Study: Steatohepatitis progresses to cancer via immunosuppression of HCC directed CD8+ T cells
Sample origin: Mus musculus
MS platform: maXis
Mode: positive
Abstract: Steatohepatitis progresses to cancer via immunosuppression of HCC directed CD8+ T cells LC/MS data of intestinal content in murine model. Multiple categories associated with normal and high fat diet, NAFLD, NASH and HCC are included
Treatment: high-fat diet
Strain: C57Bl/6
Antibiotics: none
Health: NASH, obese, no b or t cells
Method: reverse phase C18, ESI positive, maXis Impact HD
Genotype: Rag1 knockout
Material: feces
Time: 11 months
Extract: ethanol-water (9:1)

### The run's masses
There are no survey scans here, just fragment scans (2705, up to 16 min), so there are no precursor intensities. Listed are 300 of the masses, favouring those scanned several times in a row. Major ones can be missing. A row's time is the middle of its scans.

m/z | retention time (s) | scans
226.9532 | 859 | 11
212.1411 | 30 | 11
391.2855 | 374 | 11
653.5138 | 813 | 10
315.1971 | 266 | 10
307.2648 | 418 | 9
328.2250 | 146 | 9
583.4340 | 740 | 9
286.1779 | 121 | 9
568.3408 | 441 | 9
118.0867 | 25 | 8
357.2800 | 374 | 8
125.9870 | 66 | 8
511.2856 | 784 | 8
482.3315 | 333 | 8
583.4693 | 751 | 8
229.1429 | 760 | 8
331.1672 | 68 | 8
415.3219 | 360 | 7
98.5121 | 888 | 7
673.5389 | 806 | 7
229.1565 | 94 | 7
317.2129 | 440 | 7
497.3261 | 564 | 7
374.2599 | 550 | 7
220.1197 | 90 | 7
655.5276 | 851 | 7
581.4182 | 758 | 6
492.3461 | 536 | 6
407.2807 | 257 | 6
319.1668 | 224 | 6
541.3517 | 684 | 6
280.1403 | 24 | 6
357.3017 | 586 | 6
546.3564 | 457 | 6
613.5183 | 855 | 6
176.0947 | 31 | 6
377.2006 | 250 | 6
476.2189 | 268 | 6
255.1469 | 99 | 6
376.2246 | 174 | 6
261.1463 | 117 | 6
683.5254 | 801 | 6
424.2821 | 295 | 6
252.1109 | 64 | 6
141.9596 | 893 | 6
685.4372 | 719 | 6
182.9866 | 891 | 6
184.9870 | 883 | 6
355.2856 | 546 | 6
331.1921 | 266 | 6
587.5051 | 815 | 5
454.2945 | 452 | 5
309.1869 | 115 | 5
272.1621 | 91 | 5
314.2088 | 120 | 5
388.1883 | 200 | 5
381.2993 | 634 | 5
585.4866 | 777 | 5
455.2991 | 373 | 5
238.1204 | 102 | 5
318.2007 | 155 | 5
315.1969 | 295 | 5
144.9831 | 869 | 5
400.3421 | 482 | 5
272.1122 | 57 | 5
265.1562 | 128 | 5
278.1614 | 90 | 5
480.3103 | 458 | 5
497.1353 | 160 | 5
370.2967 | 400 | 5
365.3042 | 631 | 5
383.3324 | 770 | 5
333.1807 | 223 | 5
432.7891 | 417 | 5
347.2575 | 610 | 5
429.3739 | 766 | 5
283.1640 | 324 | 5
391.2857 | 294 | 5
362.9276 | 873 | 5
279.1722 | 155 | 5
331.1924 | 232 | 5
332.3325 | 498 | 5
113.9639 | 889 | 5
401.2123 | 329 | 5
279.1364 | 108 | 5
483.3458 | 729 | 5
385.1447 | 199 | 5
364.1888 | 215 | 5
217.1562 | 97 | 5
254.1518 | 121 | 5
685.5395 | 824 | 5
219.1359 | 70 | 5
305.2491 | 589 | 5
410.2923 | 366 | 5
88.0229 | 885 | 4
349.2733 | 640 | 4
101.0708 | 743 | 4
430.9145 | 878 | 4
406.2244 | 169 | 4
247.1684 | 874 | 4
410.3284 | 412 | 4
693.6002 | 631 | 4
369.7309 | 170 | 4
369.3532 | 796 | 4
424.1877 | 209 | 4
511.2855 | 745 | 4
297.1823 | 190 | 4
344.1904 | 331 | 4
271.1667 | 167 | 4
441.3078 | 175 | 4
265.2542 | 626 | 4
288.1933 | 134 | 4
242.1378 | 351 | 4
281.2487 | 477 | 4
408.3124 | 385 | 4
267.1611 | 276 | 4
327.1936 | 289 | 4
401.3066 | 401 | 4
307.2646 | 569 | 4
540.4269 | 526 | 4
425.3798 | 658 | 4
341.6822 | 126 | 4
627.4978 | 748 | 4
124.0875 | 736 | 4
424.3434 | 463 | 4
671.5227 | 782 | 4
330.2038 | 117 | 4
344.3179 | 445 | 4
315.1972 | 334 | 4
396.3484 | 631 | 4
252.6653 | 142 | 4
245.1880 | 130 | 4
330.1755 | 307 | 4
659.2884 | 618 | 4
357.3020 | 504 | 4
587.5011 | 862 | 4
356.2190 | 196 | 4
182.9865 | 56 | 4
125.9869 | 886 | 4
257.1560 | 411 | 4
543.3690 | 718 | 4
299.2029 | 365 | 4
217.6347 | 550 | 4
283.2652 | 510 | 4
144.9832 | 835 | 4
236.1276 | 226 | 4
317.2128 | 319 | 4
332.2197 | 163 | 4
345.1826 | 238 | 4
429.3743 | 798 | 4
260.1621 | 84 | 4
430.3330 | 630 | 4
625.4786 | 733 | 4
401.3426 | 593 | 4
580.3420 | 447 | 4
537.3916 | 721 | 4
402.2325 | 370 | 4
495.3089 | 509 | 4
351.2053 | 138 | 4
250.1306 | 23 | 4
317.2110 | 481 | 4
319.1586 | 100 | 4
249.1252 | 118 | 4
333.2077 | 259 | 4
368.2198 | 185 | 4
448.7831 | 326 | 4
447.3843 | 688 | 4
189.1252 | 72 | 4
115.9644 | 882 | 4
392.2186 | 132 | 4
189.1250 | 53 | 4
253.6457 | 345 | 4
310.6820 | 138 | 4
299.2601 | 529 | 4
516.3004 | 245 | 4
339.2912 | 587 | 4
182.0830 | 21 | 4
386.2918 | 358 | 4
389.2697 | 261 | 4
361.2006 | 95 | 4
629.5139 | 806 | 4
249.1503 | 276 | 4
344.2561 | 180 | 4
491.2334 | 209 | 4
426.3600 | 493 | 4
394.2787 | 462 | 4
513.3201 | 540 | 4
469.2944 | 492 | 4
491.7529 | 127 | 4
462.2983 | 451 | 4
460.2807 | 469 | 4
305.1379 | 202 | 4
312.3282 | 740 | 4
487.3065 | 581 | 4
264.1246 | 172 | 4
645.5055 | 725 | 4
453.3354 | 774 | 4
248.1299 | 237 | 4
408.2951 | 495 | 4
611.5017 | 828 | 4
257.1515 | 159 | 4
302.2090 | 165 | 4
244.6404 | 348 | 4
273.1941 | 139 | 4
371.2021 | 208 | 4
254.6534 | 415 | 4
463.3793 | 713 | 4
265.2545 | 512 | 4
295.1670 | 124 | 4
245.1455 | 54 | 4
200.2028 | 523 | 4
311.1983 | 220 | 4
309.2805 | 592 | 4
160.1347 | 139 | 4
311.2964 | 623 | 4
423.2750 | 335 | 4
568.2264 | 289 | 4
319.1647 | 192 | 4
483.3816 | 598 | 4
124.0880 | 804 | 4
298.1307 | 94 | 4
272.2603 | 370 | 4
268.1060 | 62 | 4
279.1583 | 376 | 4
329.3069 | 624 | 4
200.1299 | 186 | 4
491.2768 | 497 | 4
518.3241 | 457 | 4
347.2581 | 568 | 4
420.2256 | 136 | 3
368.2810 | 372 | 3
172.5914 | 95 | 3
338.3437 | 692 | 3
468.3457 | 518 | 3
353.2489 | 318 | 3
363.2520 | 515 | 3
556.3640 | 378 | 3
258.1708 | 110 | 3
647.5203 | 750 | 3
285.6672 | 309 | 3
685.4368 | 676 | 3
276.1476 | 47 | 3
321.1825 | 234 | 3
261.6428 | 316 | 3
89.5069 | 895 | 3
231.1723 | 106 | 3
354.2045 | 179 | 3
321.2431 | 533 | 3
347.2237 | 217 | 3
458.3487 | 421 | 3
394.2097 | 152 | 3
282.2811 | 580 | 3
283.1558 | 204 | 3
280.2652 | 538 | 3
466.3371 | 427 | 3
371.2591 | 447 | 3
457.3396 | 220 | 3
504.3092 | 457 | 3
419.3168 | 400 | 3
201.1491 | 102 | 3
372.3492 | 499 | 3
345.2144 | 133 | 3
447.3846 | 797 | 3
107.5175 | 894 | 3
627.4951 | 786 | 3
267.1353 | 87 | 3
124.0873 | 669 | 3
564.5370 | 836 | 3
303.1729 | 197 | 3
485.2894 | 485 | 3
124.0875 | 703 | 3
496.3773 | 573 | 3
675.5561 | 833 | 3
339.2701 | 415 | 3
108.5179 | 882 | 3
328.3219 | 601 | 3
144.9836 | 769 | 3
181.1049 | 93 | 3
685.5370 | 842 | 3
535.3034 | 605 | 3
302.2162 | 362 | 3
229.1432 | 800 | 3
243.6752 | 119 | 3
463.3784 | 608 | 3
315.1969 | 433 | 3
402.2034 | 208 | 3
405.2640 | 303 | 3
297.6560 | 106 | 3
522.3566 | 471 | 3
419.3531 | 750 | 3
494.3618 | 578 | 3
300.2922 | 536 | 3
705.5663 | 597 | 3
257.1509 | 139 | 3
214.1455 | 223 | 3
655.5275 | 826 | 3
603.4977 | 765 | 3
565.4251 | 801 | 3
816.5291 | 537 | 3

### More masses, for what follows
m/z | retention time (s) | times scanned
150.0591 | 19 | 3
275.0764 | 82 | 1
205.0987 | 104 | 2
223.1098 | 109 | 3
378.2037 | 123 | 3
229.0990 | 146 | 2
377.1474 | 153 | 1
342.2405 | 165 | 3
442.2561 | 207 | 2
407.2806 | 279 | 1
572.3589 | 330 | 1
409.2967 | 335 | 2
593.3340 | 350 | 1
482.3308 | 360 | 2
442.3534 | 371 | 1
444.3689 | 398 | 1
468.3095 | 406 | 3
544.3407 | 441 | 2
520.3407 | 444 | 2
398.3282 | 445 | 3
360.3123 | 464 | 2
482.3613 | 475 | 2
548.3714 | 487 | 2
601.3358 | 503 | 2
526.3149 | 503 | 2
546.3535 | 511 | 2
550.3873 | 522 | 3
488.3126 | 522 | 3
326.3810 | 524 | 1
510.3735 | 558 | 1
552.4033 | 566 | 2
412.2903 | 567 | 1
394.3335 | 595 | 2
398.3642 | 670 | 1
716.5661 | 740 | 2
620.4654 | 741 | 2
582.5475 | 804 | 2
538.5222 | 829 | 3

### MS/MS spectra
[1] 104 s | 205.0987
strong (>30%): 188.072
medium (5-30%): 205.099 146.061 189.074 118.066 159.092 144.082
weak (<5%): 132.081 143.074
Tryptophan, C11H12N2O2, [M+H]+, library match (level 2). SMILES NC(Cc1c[nH]c2ccccc12)C(=O)O The spectrum does not separate it from O=C(O)CNCc1c[nH]c2ccccc12.
Annotated peaks:
  205.099: precursor
  188.072: C11H10NO2+ (NH3 lost)
  159.092: C10H11N2+ (CH2O2 lost)
  146.061: C9H8NO+ (C2H5NO lost)
  144.082: C10H10N+ (CH3NO2 lost)
  132.081: C9H10N+ (C2H3NO2 lost)
  118.066: C8H8N+ (C3H5NO2 lost)

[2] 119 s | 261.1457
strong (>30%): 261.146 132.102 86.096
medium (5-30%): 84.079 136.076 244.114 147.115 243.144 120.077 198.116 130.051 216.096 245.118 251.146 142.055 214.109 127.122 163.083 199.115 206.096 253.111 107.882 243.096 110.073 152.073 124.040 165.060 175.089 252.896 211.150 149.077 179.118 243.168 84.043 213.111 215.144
[M+H]+ of C11H20N2O5; a weak lead is gamma-Glutamylleucine, CC(C)CC(NC(=O)CCC(N)C(=O)O)C(=O)O or something close to it.

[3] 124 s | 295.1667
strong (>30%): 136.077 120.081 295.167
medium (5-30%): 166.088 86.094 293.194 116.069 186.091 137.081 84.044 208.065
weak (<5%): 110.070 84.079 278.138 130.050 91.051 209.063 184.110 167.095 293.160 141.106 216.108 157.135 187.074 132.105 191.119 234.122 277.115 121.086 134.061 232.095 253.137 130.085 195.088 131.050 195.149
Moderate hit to H-Tyr-Leu-OH, CC(C)CC(NC(=O)C(N)Cc1ccc(O)cc1)C(=O)O; C15H22N2O4 as [M+H]+. The formula is firmer than the structure.
Annotated peaks:
  295.167: precursor
  166.088: C9H12NO2+ (C6H11NO2 lost)
  136.077: C8H10NO+ (C7H13NO3 lost)
  120.081: C8H10N+ (C7H13NO4 lost)
  91.051: C2H7N2O2+
  84.044: C4H6NO+

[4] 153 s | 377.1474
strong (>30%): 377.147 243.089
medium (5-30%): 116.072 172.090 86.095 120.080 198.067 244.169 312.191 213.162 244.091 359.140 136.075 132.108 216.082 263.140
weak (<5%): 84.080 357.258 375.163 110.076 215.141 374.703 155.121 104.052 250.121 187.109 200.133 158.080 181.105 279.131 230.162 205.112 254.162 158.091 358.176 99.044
[M+H]+ of C17H20N4O6; best candidate, uncertain: Riboflavin, Cc1cc2nc3c(=O)[nH]c(=O)nc-3n(CC(O)C(O)C(O)CO)c2cc1C.
Annotated peaks:
  377.147: precursor
  263.140: C14H19N2O3+ (C3H2N2O3 lost)
  250.121: C12H16N3O3+ (C5H5NO3 lost)
  244.169: C14H20N4+•
  216.082: C16H10N+
  198.067: C11H8N3O+ (C6H13NO5 lost)
  187.109: C8H15N2O3+ (C9H6N2O3 lost)
  172.090: C12H12O+•
  136.075: C6H8N4+•
  116.072: C5H10NO2+
  99.044: C5H7O2+
  84.080: C5H10N+
Chance of each structure for C17H20N4O6 [M+H]+:
  Riboflavin, Cc1cc2nc3c(=O)[nH]c(=O)nc-3n(CC(O)C(O)C(O)CO)c2cc1C, p=0.56
  Cc1ccc2c(nc3c(=O)[nH]c(=O)nc-3n2CC(O)C(O)C(O)CO)c1C, p=0.09
  none of these, p=0.35

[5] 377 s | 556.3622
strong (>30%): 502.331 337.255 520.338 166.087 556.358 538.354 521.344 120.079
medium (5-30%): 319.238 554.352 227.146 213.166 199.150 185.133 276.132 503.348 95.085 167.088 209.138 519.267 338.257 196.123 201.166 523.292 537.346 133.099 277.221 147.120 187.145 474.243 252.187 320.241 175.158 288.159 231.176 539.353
Likely Phe-CA, CC(CCC(=O)NC(Cc1ccccc1)C(=O)O)C1CCC2C3C(O)CC4CC(O)CCC4(C)C3CC(O)C12C or a close isomer (C33H49NO6, [M+H]+). Class: Steroids and steroid derivatives.
Annotated peaks:
  538.354: C33H48NO5+ (H2O lost)
  537.346: C33H47NO5+•
  337.255: C24H33O+
  288.159: C17H22NO3+
  231.176: C16H23O+
  213.166: C16H21+
  199.150: C15H19+
  185.133: C14H17+
  166.087: C9H12NO2+
Chance of each structure for C33H49NO6 [M+H]+:
  Phe-CA, CC(CCC(=O)NC(Cc1ccccc1)C(=O)O)C1CCC2C3C(O)CC4CC(O)CCC4(C)C3CC(O)C12C, p=0.41
  none of these, p=0.59

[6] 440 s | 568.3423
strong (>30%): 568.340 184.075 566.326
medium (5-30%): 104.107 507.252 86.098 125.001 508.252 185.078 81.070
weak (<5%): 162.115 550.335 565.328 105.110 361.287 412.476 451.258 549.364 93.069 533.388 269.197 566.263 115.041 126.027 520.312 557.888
Fragments are those of a lysophosphatidylcholine. Mass fits LPC 22:6, C30H50NO7P, as [M+H]+.
Annotated peaks:
  568.340: precursor
  184.075: C5H15NO4P+
  125.001: C2H6O4P+
  104.107: C5H14NO+
  86.098: C5H12N+
  81.070: C6H9+

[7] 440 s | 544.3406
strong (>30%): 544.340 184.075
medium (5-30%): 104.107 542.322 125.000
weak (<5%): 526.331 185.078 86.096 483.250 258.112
LPC 20:4, C28H50NO7P, [M+H]+; lysophosphatidylcholine by its class-specific fragments.
Annotated peaks:
  544.340: precursor
  526.331: C28H49NO6P+ (H2O lost)
  184.075: C5H15NO4P+
  125.000: C2H6O4P+
  104.107: C5H14NO+
  86.096: C5H12N+

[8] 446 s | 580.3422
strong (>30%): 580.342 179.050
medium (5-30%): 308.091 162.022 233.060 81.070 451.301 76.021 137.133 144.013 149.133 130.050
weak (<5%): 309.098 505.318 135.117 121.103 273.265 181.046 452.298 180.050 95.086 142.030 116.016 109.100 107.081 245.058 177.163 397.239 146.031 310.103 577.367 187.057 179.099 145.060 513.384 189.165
[M+H]+ of C30H49N3O6S; a weak lead is CC(C)=CCCC(C)=CCCC(C)=CCCC(C)=CCSCC(NC(=O)CCC(N)C(=O)O)C(=O)NCC(=O)O or something close to it.
Annotated peaks:
  580.342: precursor
  451.301: C25H43N2O3S+ (C5H7NO3 lost)
  309.098: C13H15N3O6+•
  308.091: C10H18N3O6S+
  245.058: C12H9N2O4+
  181.046: C4H9N2O6+
  180.050: C5H10NO6+
  149.133: C11H17+
  144.013: C5H6NO2S+
  137.133: C10H17+
  135.117: C10H15+
  130.050: C5H8NO3+
  95.086: C7H11+
  81.070: C6H9+

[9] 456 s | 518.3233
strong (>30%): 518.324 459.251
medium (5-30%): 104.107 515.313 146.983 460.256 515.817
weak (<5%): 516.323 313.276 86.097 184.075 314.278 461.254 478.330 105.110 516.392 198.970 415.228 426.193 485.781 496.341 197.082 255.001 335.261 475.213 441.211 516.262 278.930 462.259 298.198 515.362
A weak lead: LPC 16:0, C24H50NO7P, [M+Na]+.
Annotated peaks:
  518.324: precursor
  459.251: C21H41NaO7P+ (C3H9N lost)
  313.276: C19H37O3+
  146.983: C2H5NaO4P+
  104.107: C5H14NO+
  86.097: C5H12N+

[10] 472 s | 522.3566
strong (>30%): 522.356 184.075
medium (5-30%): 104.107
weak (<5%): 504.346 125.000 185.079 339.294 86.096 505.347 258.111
Level 3: LPC 18:1 | C26H52NO7P | [M+H]+.
Annotated peaks:
  522.356: precursor
  504.346: C26H51NO6P+ (H2O lost)
  184.075: C5H15NO4P+
  125.000: C2H6O4P+
  104.107: C5H14NO+

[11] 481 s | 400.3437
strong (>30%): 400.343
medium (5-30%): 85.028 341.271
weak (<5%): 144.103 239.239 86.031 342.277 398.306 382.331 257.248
Lipid: CAR 16:0 (C23H45NO4, [M+H]+).
Annotated peaks:
  400.343: precursor
  341.271: C20H37O4+ (C3H9N lost)
  239.239: C16H31O+ (C7H15NO3 lost)
  144.103: C7H14NO2+

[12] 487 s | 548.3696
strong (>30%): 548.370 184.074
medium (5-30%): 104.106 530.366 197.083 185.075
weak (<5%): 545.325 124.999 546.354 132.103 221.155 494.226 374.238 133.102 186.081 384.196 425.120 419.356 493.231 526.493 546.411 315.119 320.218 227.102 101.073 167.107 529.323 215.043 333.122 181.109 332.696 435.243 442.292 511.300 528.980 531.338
LPC 20:2, C28H54NO7P, [M+H]+; lysophosphatidylcholine by its class-specific fragments.
Annotated peaks:
  548.370: precursor
  530.366: C28H53NO6P+ (H2O lost)
  221.155: C14H21O2+
  197.083: C10H13O4+
  184.074: C5H15NO4P+
  132.103: C6H14NO2+

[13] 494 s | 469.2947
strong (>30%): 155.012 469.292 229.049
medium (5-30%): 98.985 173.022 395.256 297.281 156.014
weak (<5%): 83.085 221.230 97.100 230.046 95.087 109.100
[M+H]+ of LPG O-16:1, C22H45O8P.
Annotated peaks:
  469.292: precursor
  395.256: C19H40O6P+ (C3H6O2 lost)
  297.281: C19H37O2+ (C3H9O6P lost)
  229.049: C6H14O7P+
  173.022: C3H10O6P+
  155.012: C3H8O5P+
  98.985: H4O4P+

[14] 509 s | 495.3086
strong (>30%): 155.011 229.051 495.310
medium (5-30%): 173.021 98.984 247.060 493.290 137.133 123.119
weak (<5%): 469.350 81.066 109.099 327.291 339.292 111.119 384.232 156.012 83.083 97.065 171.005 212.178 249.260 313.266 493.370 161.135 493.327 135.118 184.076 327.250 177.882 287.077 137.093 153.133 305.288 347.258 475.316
Likely the lipid LPG O-18:2 (C24H47O8P, [M+H]+).
Annotated peaks:
  495.310: precursor
  173.021: C3H10O6P+
  155.011: C3H8O5P+
  137.133: C10H17+

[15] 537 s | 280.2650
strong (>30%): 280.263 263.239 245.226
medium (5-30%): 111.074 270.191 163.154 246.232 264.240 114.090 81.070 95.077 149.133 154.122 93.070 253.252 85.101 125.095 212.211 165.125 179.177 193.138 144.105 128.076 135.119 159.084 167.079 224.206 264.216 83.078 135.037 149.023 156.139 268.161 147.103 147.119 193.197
A weak lead: FA 18:2 amide, C18H33NO, [M+H]+.

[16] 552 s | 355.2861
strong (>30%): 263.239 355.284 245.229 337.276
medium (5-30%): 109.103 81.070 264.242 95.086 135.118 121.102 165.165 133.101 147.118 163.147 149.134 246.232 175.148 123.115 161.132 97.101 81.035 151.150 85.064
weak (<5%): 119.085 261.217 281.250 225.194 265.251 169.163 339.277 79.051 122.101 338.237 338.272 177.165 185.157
[M+H]+ of C21H38O4. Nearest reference: MG 18:2; the fit is partial.
Annotated peaks:
  355.284: precursor
  337.276: C21H37O3+ (H2O lost)
  281.250: C18H33O2+ (C3H6O2 lost)
  263.239: C18H31O+ (C3H8O3 lost)
  245.229: C18H29+
  177.165: C13H21+ (C8H18O4 lost)
  165.165: C12H21+ (C9H18O4 lost)
  151.150: C11H19+
  147.118: C11H15+
  135.118: C10H15+
  121.102: C9H13+
  119.085: C9H11+
  109.103: C8H13+
  97.101: C7H13+
  95.086: C7H11+
  81.070: C6H9+

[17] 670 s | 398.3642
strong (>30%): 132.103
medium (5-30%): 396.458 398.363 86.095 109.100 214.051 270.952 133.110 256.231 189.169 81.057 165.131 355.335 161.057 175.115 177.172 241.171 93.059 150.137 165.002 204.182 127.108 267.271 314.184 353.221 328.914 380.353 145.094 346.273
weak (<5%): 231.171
[M+H]+ of C24H47NO3; a weak lead is 4-methyl-2-(octadecanoylamino)pentanoic acid, CCCCCCCCCCCCCCCCCC(=O)NC(CC(C)C)C(=O)O or something close to it.

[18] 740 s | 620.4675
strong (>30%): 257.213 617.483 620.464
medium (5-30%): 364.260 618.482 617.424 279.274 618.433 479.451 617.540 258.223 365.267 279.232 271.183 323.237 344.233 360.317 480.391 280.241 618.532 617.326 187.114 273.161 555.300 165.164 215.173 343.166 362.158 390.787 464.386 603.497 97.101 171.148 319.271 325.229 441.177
A weak lead: PE O-28:1, C33H66NO7P, [M+H]+.

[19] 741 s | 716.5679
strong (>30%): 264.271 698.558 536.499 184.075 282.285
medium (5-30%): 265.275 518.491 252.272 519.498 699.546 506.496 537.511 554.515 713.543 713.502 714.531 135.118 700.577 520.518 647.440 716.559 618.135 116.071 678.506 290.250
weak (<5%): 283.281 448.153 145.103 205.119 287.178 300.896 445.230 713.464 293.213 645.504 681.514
C40H77NO9, [M+H]+: HexCer 34:1;O3 or an isomer (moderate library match). Sum composition; the individual chains are not resolved.
Annotated peaks:
  698.558: C40H76NO8+ (H2O lost)
  536.499: C38H64O+•
  518.491: C38H62+•
  506.496: C33H64NO2+
  264.271: C18H34N+

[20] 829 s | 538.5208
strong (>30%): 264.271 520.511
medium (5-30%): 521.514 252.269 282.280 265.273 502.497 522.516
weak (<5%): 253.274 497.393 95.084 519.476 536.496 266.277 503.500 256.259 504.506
Fragments are those of a ceramide. Mass fits Cer 18:1;O2/16:0, C34H67NO3, as [M+H]+. Double-bond positions are not determined.
Annotated peaks:
  520.511: C34H66NO2+ (H2O lost)
  282.280: C18H36NO+
  264.271: C18H34N+
  252.269: C17H34N+

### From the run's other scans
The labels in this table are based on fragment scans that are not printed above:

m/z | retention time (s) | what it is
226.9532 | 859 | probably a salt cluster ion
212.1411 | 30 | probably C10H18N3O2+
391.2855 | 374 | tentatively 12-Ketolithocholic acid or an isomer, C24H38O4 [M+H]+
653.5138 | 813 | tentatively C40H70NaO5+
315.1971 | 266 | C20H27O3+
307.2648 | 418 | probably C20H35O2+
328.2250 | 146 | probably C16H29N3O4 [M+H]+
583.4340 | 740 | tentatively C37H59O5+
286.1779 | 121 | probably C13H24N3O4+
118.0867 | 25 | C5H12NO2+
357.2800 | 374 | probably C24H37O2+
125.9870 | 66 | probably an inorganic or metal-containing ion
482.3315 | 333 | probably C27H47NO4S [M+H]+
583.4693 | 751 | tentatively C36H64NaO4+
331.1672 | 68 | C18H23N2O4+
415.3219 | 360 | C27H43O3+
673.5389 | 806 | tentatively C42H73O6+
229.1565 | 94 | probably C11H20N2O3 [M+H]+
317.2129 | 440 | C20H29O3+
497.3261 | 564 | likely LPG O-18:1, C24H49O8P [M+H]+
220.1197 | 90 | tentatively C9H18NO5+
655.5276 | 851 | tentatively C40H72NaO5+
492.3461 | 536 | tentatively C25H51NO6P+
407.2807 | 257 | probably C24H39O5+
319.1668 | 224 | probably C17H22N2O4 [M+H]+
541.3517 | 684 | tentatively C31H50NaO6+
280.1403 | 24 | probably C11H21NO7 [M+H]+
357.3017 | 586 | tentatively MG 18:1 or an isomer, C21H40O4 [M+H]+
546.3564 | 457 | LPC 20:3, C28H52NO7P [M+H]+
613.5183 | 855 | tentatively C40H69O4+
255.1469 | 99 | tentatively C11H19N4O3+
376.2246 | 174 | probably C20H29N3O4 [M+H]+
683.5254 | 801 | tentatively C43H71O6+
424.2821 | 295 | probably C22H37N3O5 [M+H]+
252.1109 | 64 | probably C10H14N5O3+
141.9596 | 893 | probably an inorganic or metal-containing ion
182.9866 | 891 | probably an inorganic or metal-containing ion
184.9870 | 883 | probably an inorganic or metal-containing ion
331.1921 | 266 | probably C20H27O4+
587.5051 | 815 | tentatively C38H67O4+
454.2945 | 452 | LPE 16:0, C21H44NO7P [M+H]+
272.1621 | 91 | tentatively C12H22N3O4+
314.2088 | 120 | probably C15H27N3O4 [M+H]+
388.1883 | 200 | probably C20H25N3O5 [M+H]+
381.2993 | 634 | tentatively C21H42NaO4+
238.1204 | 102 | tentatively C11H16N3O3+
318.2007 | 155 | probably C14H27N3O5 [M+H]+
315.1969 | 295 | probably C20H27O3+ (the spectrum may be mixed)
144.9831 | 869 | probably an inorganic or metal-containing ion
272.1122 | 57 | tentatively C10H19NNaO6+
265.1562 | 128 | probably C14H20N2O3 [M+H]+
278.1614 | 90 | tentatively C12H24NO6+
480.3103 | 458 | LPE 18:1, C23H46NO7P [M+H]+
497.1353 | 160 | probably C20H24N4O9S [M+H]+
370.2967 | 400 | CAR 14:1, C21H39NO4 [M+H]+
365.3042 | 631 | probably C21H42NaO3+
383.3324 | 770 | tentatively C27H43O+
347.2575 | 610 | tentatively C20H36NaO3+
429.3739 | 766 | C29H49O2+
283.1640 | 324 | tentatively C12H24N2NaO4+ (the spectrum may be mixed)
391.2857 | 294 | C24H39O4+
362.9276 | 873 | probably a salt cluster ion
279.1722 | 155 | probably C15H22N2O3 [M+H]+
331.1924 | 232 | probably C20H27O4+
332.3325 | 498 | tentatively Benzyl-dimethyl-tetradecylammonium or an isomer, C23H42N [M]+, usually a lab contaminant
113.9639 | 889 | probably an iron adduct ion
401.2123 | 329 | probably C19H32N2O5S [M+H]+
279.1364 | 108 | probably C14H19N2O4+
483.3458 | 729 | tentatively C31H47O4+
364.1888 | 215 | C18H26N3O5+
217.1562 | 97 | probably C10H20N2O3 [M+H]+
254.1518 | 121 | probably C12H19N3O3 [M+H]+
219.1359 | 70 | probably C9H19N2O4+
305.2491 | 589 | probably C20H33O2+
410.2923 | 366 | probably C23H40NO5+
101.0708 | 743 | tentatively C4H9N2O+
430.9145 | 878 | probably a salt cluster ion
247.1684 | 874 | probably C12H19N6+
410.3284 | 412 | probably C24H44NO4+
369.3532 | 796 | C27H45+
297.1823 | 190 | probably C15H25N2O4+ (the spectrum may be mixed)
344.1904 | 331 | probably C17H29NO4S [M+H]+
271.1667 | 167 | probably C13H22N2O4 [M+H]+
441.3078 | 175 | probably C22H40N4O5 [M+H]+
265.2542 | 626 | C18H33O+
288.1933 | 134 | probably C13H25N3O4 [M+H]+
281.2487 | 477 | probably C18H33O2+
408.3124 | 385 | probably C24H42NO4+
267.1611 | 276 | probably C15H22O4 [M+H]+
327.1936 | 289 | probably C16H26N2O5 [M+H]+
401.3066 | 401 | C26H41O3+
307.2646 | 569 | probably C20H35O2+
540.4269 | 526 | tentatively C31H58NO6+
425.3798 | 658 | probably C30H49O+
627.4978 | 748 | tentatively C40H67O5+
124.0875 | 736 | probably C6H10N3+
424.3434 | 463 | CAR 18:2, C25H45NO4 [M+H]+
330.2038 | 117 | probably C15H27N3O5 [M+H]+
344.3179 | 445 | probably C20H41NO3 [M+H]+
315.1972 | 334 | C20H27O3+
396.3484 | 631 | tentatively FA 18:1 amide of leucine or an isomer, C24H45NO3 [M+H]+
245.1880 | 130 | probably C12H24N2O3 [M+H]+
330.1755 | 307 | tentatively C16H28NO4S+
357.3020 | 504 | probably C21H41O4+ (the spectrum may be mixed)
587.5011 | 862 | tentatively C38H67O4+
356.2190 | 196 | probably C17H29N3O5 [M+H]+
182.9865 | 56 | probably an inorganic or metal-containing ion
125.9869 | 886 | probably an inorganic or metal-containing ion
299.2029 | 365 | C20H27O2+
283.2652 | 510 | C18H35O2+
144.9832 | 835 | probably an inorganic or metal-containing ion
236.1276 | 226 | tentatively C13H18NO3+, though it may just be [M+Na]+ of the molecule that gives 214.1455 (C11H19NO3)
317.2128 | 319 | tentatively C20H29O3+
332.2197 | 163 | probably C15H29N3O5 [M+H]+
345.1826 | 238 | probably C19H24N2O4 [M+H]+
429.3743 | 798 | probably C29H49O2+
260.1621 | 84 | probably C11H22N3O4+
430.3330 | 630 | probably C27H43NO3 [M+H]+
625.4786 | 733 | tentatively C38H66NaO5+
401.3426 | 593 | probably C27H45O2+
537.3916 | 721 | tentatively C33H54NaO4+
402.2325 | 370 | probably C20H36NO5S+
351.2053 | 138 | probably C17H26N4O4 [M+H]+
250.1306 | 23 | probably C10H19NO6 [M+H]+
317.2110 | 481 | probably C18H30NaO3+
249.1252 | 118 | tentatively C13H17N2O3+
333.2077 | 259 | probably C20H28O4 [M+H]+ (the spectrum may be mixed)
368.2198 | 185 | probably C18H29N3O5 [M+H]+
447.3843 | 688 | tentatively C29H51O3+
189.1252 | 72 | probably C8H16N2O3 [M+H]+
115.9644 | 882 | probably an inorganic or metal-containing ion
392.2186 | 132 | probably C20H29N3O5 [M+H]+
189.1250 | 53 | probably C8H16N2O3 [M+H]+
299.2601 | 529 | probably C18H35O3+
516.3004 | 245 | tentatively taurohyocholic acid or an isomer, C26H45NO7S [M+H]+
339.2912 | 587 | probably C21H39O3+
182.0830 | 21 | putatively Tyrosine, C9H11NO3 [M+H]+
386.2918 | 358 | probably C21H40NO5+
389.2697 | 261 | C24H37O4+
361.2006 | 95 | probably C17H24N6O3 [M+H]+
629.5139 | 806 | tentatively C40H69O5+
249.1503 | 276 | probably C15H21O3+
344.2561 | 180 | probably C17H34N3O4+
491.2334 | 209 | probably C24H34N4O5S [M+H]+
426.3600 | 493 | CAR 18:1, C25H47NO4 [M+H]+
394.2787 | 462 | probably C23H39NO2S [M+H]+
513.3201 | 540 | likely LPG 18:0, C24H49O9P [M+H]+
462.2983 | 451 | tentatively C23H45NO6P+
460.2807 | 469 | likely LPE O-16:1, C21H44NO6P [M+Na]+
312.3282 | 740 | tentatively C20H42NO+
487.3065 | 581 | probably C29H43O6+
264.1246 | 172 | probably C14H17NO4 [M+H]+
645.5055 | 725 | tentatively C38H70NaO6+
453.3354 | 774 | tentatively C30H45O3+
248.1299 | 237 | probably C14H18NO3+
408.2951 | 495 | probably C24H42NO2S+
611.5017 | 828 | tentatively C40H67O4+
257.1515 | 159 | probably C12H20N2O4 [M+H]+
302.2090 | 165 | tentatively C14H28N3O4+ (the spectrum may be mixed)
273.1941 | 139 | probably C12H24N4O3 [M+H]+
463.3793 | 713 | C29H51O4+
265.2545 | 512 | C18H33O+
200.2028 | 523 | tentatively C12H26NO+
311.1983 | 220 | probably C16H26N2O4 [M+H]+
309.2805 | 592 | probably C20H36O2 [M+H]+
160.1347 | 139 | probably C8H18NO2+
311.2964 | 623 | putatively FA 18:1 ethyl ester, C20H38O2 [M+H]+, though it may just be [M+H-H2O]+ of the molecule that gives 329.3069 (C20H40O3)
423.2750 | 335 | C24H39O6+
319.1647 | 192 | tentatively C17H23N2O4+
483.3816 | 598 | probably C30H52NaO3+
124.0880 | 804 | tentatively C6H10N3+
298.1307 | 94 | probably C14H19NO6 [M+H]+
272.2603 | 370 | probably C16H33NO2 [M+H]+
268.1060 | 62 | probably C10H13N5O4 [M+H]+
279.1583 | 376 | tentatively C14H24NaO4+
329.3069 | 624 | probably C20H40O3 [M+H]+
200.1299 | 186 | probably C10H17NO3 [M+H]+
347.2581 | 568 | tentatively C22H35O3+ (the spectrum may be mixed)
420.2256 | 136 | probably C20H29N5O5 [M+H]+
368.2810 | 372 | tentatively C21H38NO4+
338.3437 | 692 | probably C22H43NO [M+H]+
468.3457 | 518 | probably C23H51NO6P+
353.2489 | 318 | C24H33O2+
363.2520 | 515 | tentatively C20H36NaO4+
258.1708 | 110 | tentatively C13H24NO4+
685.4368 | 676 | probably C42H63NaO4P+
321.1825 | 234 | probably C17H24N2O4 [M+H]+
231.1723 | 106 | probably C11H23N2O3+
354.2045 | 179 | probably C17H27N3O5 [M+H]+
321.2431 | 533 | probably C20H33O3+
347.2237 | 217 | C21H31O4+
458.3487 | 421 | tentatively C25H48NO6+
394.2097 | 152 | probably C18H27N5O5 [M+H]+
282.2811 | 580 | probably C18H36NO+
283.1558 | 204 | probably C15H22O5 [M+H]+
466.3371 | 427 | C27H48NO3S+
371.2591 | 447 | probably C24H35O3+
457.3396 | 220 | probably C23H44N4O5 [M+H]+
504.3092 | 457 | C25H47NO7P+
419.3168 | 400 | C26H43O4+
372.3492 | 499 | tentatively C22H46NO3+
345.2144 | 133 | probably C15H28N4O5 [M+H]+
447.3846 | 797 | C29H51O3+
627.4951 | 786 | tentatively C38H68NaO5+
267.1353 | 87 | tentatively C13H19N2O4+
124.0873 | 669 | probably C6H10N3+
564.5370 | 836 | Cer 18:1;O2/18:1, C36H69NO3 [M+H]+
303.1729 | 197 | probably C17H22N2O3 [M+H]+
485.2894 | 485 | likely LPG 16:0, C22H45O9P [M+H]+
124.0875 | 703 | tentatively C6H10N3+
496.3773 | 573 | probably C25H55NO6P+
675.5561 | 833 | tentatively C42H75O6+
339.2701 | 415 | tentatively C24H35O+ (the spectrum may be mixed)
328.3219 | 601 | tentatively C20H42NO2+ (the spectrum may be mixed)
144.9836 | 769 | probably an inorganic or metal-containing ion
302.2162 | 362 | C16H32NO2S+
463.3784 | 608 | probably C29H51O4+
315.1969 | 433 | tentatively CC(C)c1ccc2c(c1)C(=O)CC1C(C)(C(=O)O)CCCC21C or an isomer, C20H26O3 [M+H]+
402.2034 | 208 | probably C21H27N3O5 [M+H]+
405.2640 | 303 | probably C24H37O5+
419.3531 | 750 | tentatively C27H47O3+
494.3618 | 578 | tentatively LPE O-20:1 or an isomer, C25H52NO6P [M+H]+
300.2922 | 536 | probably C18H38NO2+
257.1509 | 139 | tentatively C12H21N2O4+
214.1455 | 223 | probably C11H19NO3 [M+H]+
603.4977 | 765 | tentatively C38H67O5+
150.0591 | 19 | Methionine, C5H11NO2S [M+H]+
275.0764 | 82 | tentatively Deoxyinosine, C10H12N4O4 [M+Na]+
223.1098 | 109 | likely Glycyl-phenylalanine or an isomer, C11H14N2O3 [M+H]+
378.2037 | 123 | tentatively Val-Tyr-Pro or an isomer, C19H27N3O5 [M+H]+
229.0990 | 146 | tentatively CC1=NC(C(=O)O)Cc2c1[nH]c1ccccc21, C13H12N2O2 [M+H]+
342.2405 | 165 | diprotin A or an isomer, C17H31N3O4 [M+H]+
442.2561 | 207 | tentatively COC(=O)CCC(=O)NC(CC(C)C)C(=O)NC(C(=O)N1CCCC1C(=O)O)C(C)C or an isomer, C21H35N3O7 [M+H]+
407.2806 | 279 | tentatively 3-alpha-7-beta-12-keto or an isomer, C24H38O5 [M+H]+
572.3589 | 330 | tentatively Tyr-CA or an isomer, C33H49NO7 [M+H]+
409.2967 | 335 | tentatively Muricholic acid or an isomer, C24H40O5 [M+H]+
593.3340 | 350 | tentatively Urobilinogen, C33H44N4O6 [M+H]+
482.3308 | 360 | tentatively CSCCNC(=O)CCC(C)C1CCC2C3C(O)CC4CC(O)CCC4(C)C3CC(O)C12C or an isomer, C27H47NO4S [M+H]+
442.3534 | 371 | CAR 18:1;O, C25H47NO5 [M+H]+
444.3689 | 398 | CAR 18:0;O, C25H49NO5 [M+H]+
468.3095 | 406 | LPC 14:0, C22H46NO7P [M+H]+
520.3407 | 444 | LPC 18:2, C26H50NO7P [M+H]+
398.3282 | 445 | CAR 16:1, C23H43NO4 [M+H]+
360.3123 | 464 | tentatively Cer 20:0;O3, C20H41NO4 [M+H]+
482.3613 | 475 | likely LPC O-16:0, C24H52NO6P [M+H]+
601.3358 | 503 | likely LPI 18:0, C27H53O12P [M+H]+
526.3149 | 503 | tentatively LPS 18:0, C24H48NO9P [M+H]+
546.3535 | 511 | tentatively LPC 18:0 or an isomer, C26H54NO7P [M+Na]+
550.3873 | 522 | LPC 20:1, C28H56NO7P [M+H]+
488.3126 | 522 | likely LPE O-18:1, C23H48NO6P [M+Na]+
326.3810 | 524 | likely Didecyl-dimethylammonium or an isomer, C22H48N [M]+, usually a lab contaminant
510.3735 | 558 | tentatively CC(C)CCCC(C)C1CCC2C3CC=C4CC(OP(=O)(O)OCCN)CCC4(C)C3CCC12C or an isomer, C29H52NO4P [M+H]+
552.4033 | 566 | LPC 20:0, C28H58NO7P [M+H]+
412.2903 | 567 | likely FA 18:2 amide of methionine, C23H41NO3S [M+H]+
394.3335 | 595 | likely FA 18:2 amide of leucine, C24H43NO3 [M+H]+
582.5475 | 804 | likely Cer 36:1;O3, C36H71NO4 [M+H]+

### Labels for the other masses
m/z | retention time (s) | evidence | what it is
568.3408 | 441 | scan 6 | LPC 22:6, C30H50NO7P [M+H]+
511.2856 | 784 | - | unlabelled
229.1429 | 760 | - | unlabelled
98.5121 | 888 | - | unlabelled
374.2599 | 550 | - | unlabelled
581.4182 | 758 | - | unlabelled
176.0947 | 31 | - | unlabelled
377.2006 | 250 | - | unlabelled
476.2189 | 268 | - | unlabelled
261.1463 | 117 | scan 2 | tentatively gamma-Glutamylleucine or an isomer, C11H20N2O5 [M+H]+
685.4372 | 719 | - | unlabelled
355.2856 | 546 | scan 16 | tentatively MG 18:2 or an isomer, C21H38O4 [M+H]+
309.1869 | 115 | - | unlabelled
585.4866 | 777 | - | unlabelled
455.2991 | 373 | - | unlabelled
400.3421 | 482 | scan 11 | CAR 16:0, C23H45NO4 [M+H]+
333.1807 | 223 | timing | probably [M+Na]+ of the molecule that gives 311.1983 (C16H26N2O4)
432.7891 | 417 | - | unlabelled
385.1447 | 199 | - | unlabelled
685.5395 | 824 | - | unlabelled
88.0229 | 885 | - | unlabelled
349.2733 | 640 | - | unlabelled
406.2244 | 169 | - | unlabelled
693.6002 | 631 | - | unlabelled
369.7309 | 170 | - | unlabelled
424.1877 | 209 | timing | probably [M+Na]+ of the molecule that gives 402.2034 (C21H27N3O5)
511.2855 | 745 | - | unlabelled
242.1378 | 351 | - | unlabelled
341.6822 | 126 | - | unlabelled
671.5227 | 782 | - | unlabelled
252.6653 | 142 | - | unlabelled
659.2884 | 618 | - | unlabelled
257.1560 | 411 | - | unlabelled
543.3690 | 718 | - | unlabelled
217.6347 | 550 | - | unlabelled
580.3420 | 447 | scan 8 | tentatively CC(C)=CCCC(C)=CCCC(C)=CCCC(C)=CCSCC(NC(=O)CCC(N)C(=O)O)C(=O)NCC(=O)O or an isomer, C30H49N3O6S [M+H]+
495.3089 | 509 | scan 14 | likely LPG O-18:2, C24H47O8P [M+H]+
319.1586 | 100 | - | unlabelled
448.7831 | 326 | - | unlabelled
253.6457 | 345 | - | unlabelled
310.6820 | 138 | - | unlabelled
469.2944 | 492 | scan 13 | LPG O-16:1, C22H45O8P [M+H]+
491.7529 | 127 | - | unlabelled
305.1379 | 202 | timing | probably [M+Na]+ of the molecule that gives 283.1558 (C15H22O5)
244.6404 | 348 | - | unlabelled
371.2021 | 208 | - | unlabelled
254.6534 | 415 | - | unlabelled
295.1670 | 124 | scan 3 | tentatively H-Tyr-Leu-OH or an isomer, C15H22N2O4 [M+H]+
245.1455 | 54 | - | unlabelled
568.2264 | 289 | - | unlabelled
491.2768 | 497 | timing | probably [M+Na]+ of the molecule that gives 469.2944 (LPG O-16:1)
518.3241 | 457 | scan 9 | tentatively LPC 16:0, C24H50NO7P [M+Na]+
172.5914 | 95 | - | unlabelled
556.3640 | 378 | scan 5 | likely Phe-CA or an isomer, C33H49NO6 [M+H]+
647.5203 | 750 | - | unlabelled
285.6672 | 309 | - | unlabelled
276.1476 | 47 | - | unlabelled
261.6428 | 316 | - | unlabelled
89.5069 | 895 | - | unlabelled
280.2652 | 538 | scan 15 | tentatively FA 18:2 amide, C18H33NO [M+H]+
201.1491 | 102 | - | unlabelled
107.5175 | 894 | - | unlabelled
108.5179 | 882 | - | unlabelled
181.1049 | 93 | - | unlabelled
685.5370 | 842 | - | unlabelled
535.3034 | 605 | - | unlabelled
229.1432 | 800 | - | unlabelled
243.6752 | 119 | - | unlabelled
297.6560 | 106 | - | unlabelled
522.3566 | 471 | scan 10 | LPC 18:1, C26H52NO7P [M+H]+
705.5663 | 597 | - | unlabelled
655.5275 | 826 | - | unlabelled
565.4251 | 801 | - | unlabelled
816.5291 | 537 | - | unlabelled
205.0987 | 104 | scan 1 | putatively Tryptophan or an isomer, C11H12N2O2 [M+H]+
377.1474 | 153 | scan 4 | tentatively Riboflavin, C17H20N4O6 [M+H]+
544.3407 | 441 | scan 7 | LPC 20:4, C28H50NO7P [M+H]+
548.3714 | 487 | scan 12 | LPC 20:2, C28H54NO7P [M+H]+
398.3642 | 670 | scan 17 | tentatively 4-methyl-2-(octadecanoylamino)pentanoic acid or an isomer, C24H47NO3 [M+H]+
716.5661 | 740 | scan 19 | tentatively HexCer 34:1;O3 or an isomer, C40H77NO9 [M+H]+
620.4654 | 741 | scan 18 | tentatively PE O-28:1, C33H66NO7P [M+H]+
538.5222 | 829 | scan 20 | Cer 18:1;O2/16:0, C34H67NO3 [M+H]+

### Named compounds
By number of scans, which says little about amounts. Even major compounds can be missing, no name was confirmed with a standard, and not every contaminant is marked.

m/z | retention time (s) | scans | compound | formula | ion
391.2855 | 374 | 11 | tentatively 12-Ketolithocholic acid or an isomer | C24H38O4 | [M+H]+
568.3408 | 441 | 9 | LPC 22:6 | C30H50NO7P | [M+H]+
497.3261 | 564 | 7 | likely LPG O-18:1 | C24H49O8P | [M+H]+
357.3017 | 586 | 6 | tentatively MG 18:1 or an isomer | C21H40O4 | [M+H]+
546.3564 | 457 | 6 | LPC 20:3 | C28H52NO7P | [M+H]+
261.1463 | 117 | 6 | tentatively gamma-Glutamylleucine or an isomer | C11H20N2O5 | [M+H]+
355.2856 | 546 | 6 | tentatively MG 18:2 or an isomer | C21H38O4 | [M+H]+
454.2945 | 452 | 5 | LPE 16:0 | C21H44NO7P | [M+H]+
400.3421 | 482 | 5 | CAR 16:0 | C23H45NO4 | [M+H]+
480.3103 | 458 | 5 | LPE 18:1 | C23H46NO7P | [M+H]+
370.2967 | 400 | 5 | CAR 14:1 | C21H39NO4 | [M+H]+
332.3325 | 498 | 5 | tentatively Benzyl-dimethyl-tetradecylammonium or an isomer, usually a lab contaminant | C23H42N | [M]+
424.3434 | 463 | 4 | CAR 18:2 | C25H45NO4 | [M+H]+
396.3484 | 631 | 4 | tentatively FA 18:1 amide of leucine or an isomer | C24H45NO3 | [M+H]+
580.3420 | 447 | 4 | tentatively CC(C)=CCCC(C)=CCCC(C)=CCCC(C)=CCSCC(NC(=O)CCC(N)C(=O)O)C(=O)NCC(=O)O or an isomer | C30H49N3O6S | [M+H]+
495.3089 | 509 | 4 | likely LPG O-18:2 | C24H47O8P | [M+H]+
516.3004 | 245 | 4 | tentatively taurohyocholic acid or an isomer | C26H45NO7S | [M+H]+
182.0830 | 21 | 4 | putatively Tyrosine | C9H11NO3 | [M+H]+
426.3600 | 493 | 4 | CAR 18:1 | C25H47NO4 | [M+H]+
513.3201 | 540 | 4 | likely LPG 18:0 | C24H49O9P | [M+H]+
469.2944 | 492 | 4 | LPG O-16:1 | C22H45O8P | [M+H]+
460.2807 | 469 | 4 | likely LPE O-16:1 | C21H44NO6P | [M+Na]+
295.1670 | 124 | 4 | tentatively H-Tyr-Leu-OH or an isomer | C15H22N2O4 | [M+H]+
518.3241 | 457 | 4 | tentatively LPC 16:0 | C24H50NO7P | [M+Na]+
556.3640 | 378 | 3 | likely Phe-CA or an isomer | C33H49NO6 | [M+H]+
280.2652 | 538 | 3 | tentatively FA 18:2 amide | C18H33NO | [M+H]+
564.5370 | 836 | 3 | Cer 18:1;O2/18:1 | C36H69NO3 | [M+H]+
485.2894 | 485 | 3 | likely LPG 16:0 | C22H45O9P | [M+H]+
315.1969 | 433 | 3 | tentatively CC(C)c1ccc2c(c1)C(=O)CC1C(C)(C(=O)O)CCCC21C or an isomer | C20H26O3 | [M+H]+
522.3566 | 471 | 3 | LPC 18:1 | C26H52NO7P | [M+H]+
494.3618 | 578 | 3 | tentatively LPE O-20:1 or an isomer | C25H52NO6P | [M+H]+
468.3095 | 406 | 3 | LPC 14:0 | C22H46NO7P | [M+H]+
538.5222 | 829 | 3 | Cer 18:1;O2/16:0 | C34H67NO3 | [M+H]+
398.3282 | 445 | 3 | CAR 16:1 | C23H43NO4 | [M+H]+
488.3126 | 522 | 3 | likely LPE O-18:1 | C23H48NO6P | [M+Na]+
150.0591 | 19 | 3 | Methionine | C5H11NO2S | [M+H]+
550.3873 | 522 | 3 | LPC 20:1 | C28H56NO7P | [M+H]+
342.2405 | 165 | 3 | diprotin A or an isomer | C17H31N3O4 | [M+H]+
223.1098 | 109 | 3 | likely Glycyl-phenylalanine or an isomer | C11H14N2O3 | [M+H]+
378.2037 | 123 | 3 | tentatively Val-Tyr-Pro or an isomer | C19H27N3O5 | [M+H]+
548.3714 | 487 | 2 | LPC 20:2 | C28H54NO7P | [M+H]+
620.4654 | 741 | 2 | tentatively PE O-28:1 | C33H66NO7P | [M+H]+
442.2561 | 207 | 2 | tentatively COC(=O)CCC(=O)NC(CC(C)C)C(=O)NC(C(=O)N1CCCC1C(=O)O)C(C)C or an isomer | C21H35N3O7 | [M+H]+
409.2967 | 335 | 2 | tentatively Muricholic acid or an isomer | C24H40O5 | [M+H]+
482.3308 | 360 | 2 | tentatively CSCCNC(=O)CCC(C)C1CCC2C3C(O)CC4CC(O)CCC4(C)C3CC(O)C12C or an isomer | C27H47NO4S | [M+H]+
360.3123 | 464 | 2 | tentatively Cer 20:0;O3 | C20H41NO4 | [M+H]+
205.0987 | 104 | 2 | putatively Tryptophan or an isomer | C11H12N2O2 | [M+H]+
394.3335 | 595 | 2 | likely FA 18:2 amide of leucine | C24H43NO3 | [M+H]+
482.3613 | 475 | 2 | likely LPC O-16:0 | C24H52NO6P | [M+H]+
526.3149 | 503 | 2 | tentatively LPS 18:0 | C24H48NO9P | [M+H]+
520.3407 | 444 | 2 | LPC 18:2 | C26H50NO7P | [M+H]+
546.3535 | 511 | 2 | tentatively LPC 18:0 or an isomer | C26H54NO7P | [M+Na]+
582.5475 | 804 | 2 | likely Cer 36:1;O3 | C36H71NO4 | [M+H]+
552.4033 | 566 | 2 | LPC 20:0 | C28H58NO7P | [M+H]+
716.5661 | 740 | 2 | tentatively HexCer 34:1;O3 or an isomer | C40H77NO9 | [M+H]+
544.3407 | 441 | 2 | LPC 20:4 | C28H50NO7P | [M+H]+
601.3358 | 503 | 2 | likely LPI 18:0 | C27H53O12P | [M+H]+
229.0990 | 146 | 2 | tentatively CC1=NC(C(=O)O)Cc2c1[nH]c1ccccc21 | C13H12N2O2 | [M+H]+
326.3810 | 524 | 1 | likely Didecyl-dimethylammonium or an isomer, usually a lab contaminant | C22H48N | [M]+
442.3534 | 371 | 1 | CAR 18:1;O | C25H47NO5 | [M+H]+
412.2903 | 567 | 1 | likely FA 18:2 amide of methionine | C23H41NO3S | [M+H]+
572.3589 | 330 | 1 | tentatively Tyr-CA or an isomer | C33H49NO7 | [M+H]+
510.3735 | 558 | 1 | tentatively CC(C)CCCC(C)C1CCC2C3CC=C4CC(OP(=O)(O)OCCN)CCC4(C)C3CCC12C or an isomer | C29H52NO4P | [M+H]+
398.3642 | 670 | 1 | tentatively 4-methyl-2-(octadecanoylamino)pentanoic acid or an isomer | C24H47NO3 | [M+H]+
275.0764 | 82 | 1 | tentatively Deoxyinosine | C10H12N4O4 | [M+Na]+
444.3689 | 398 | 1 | CAR 18:0;O | C25H49NO5 | [M+H]+
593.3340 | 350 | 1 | tentatively Urobilinogen | C33H44N4O6 | [M+H]+
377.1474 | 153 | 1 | tentatively Riboflavin | C17H20N4O6 | [M+H]+
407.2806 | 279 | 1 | tentatively 3-alpha-7-beta-12-keto or an isomer | C24H38O5 | [M+H]+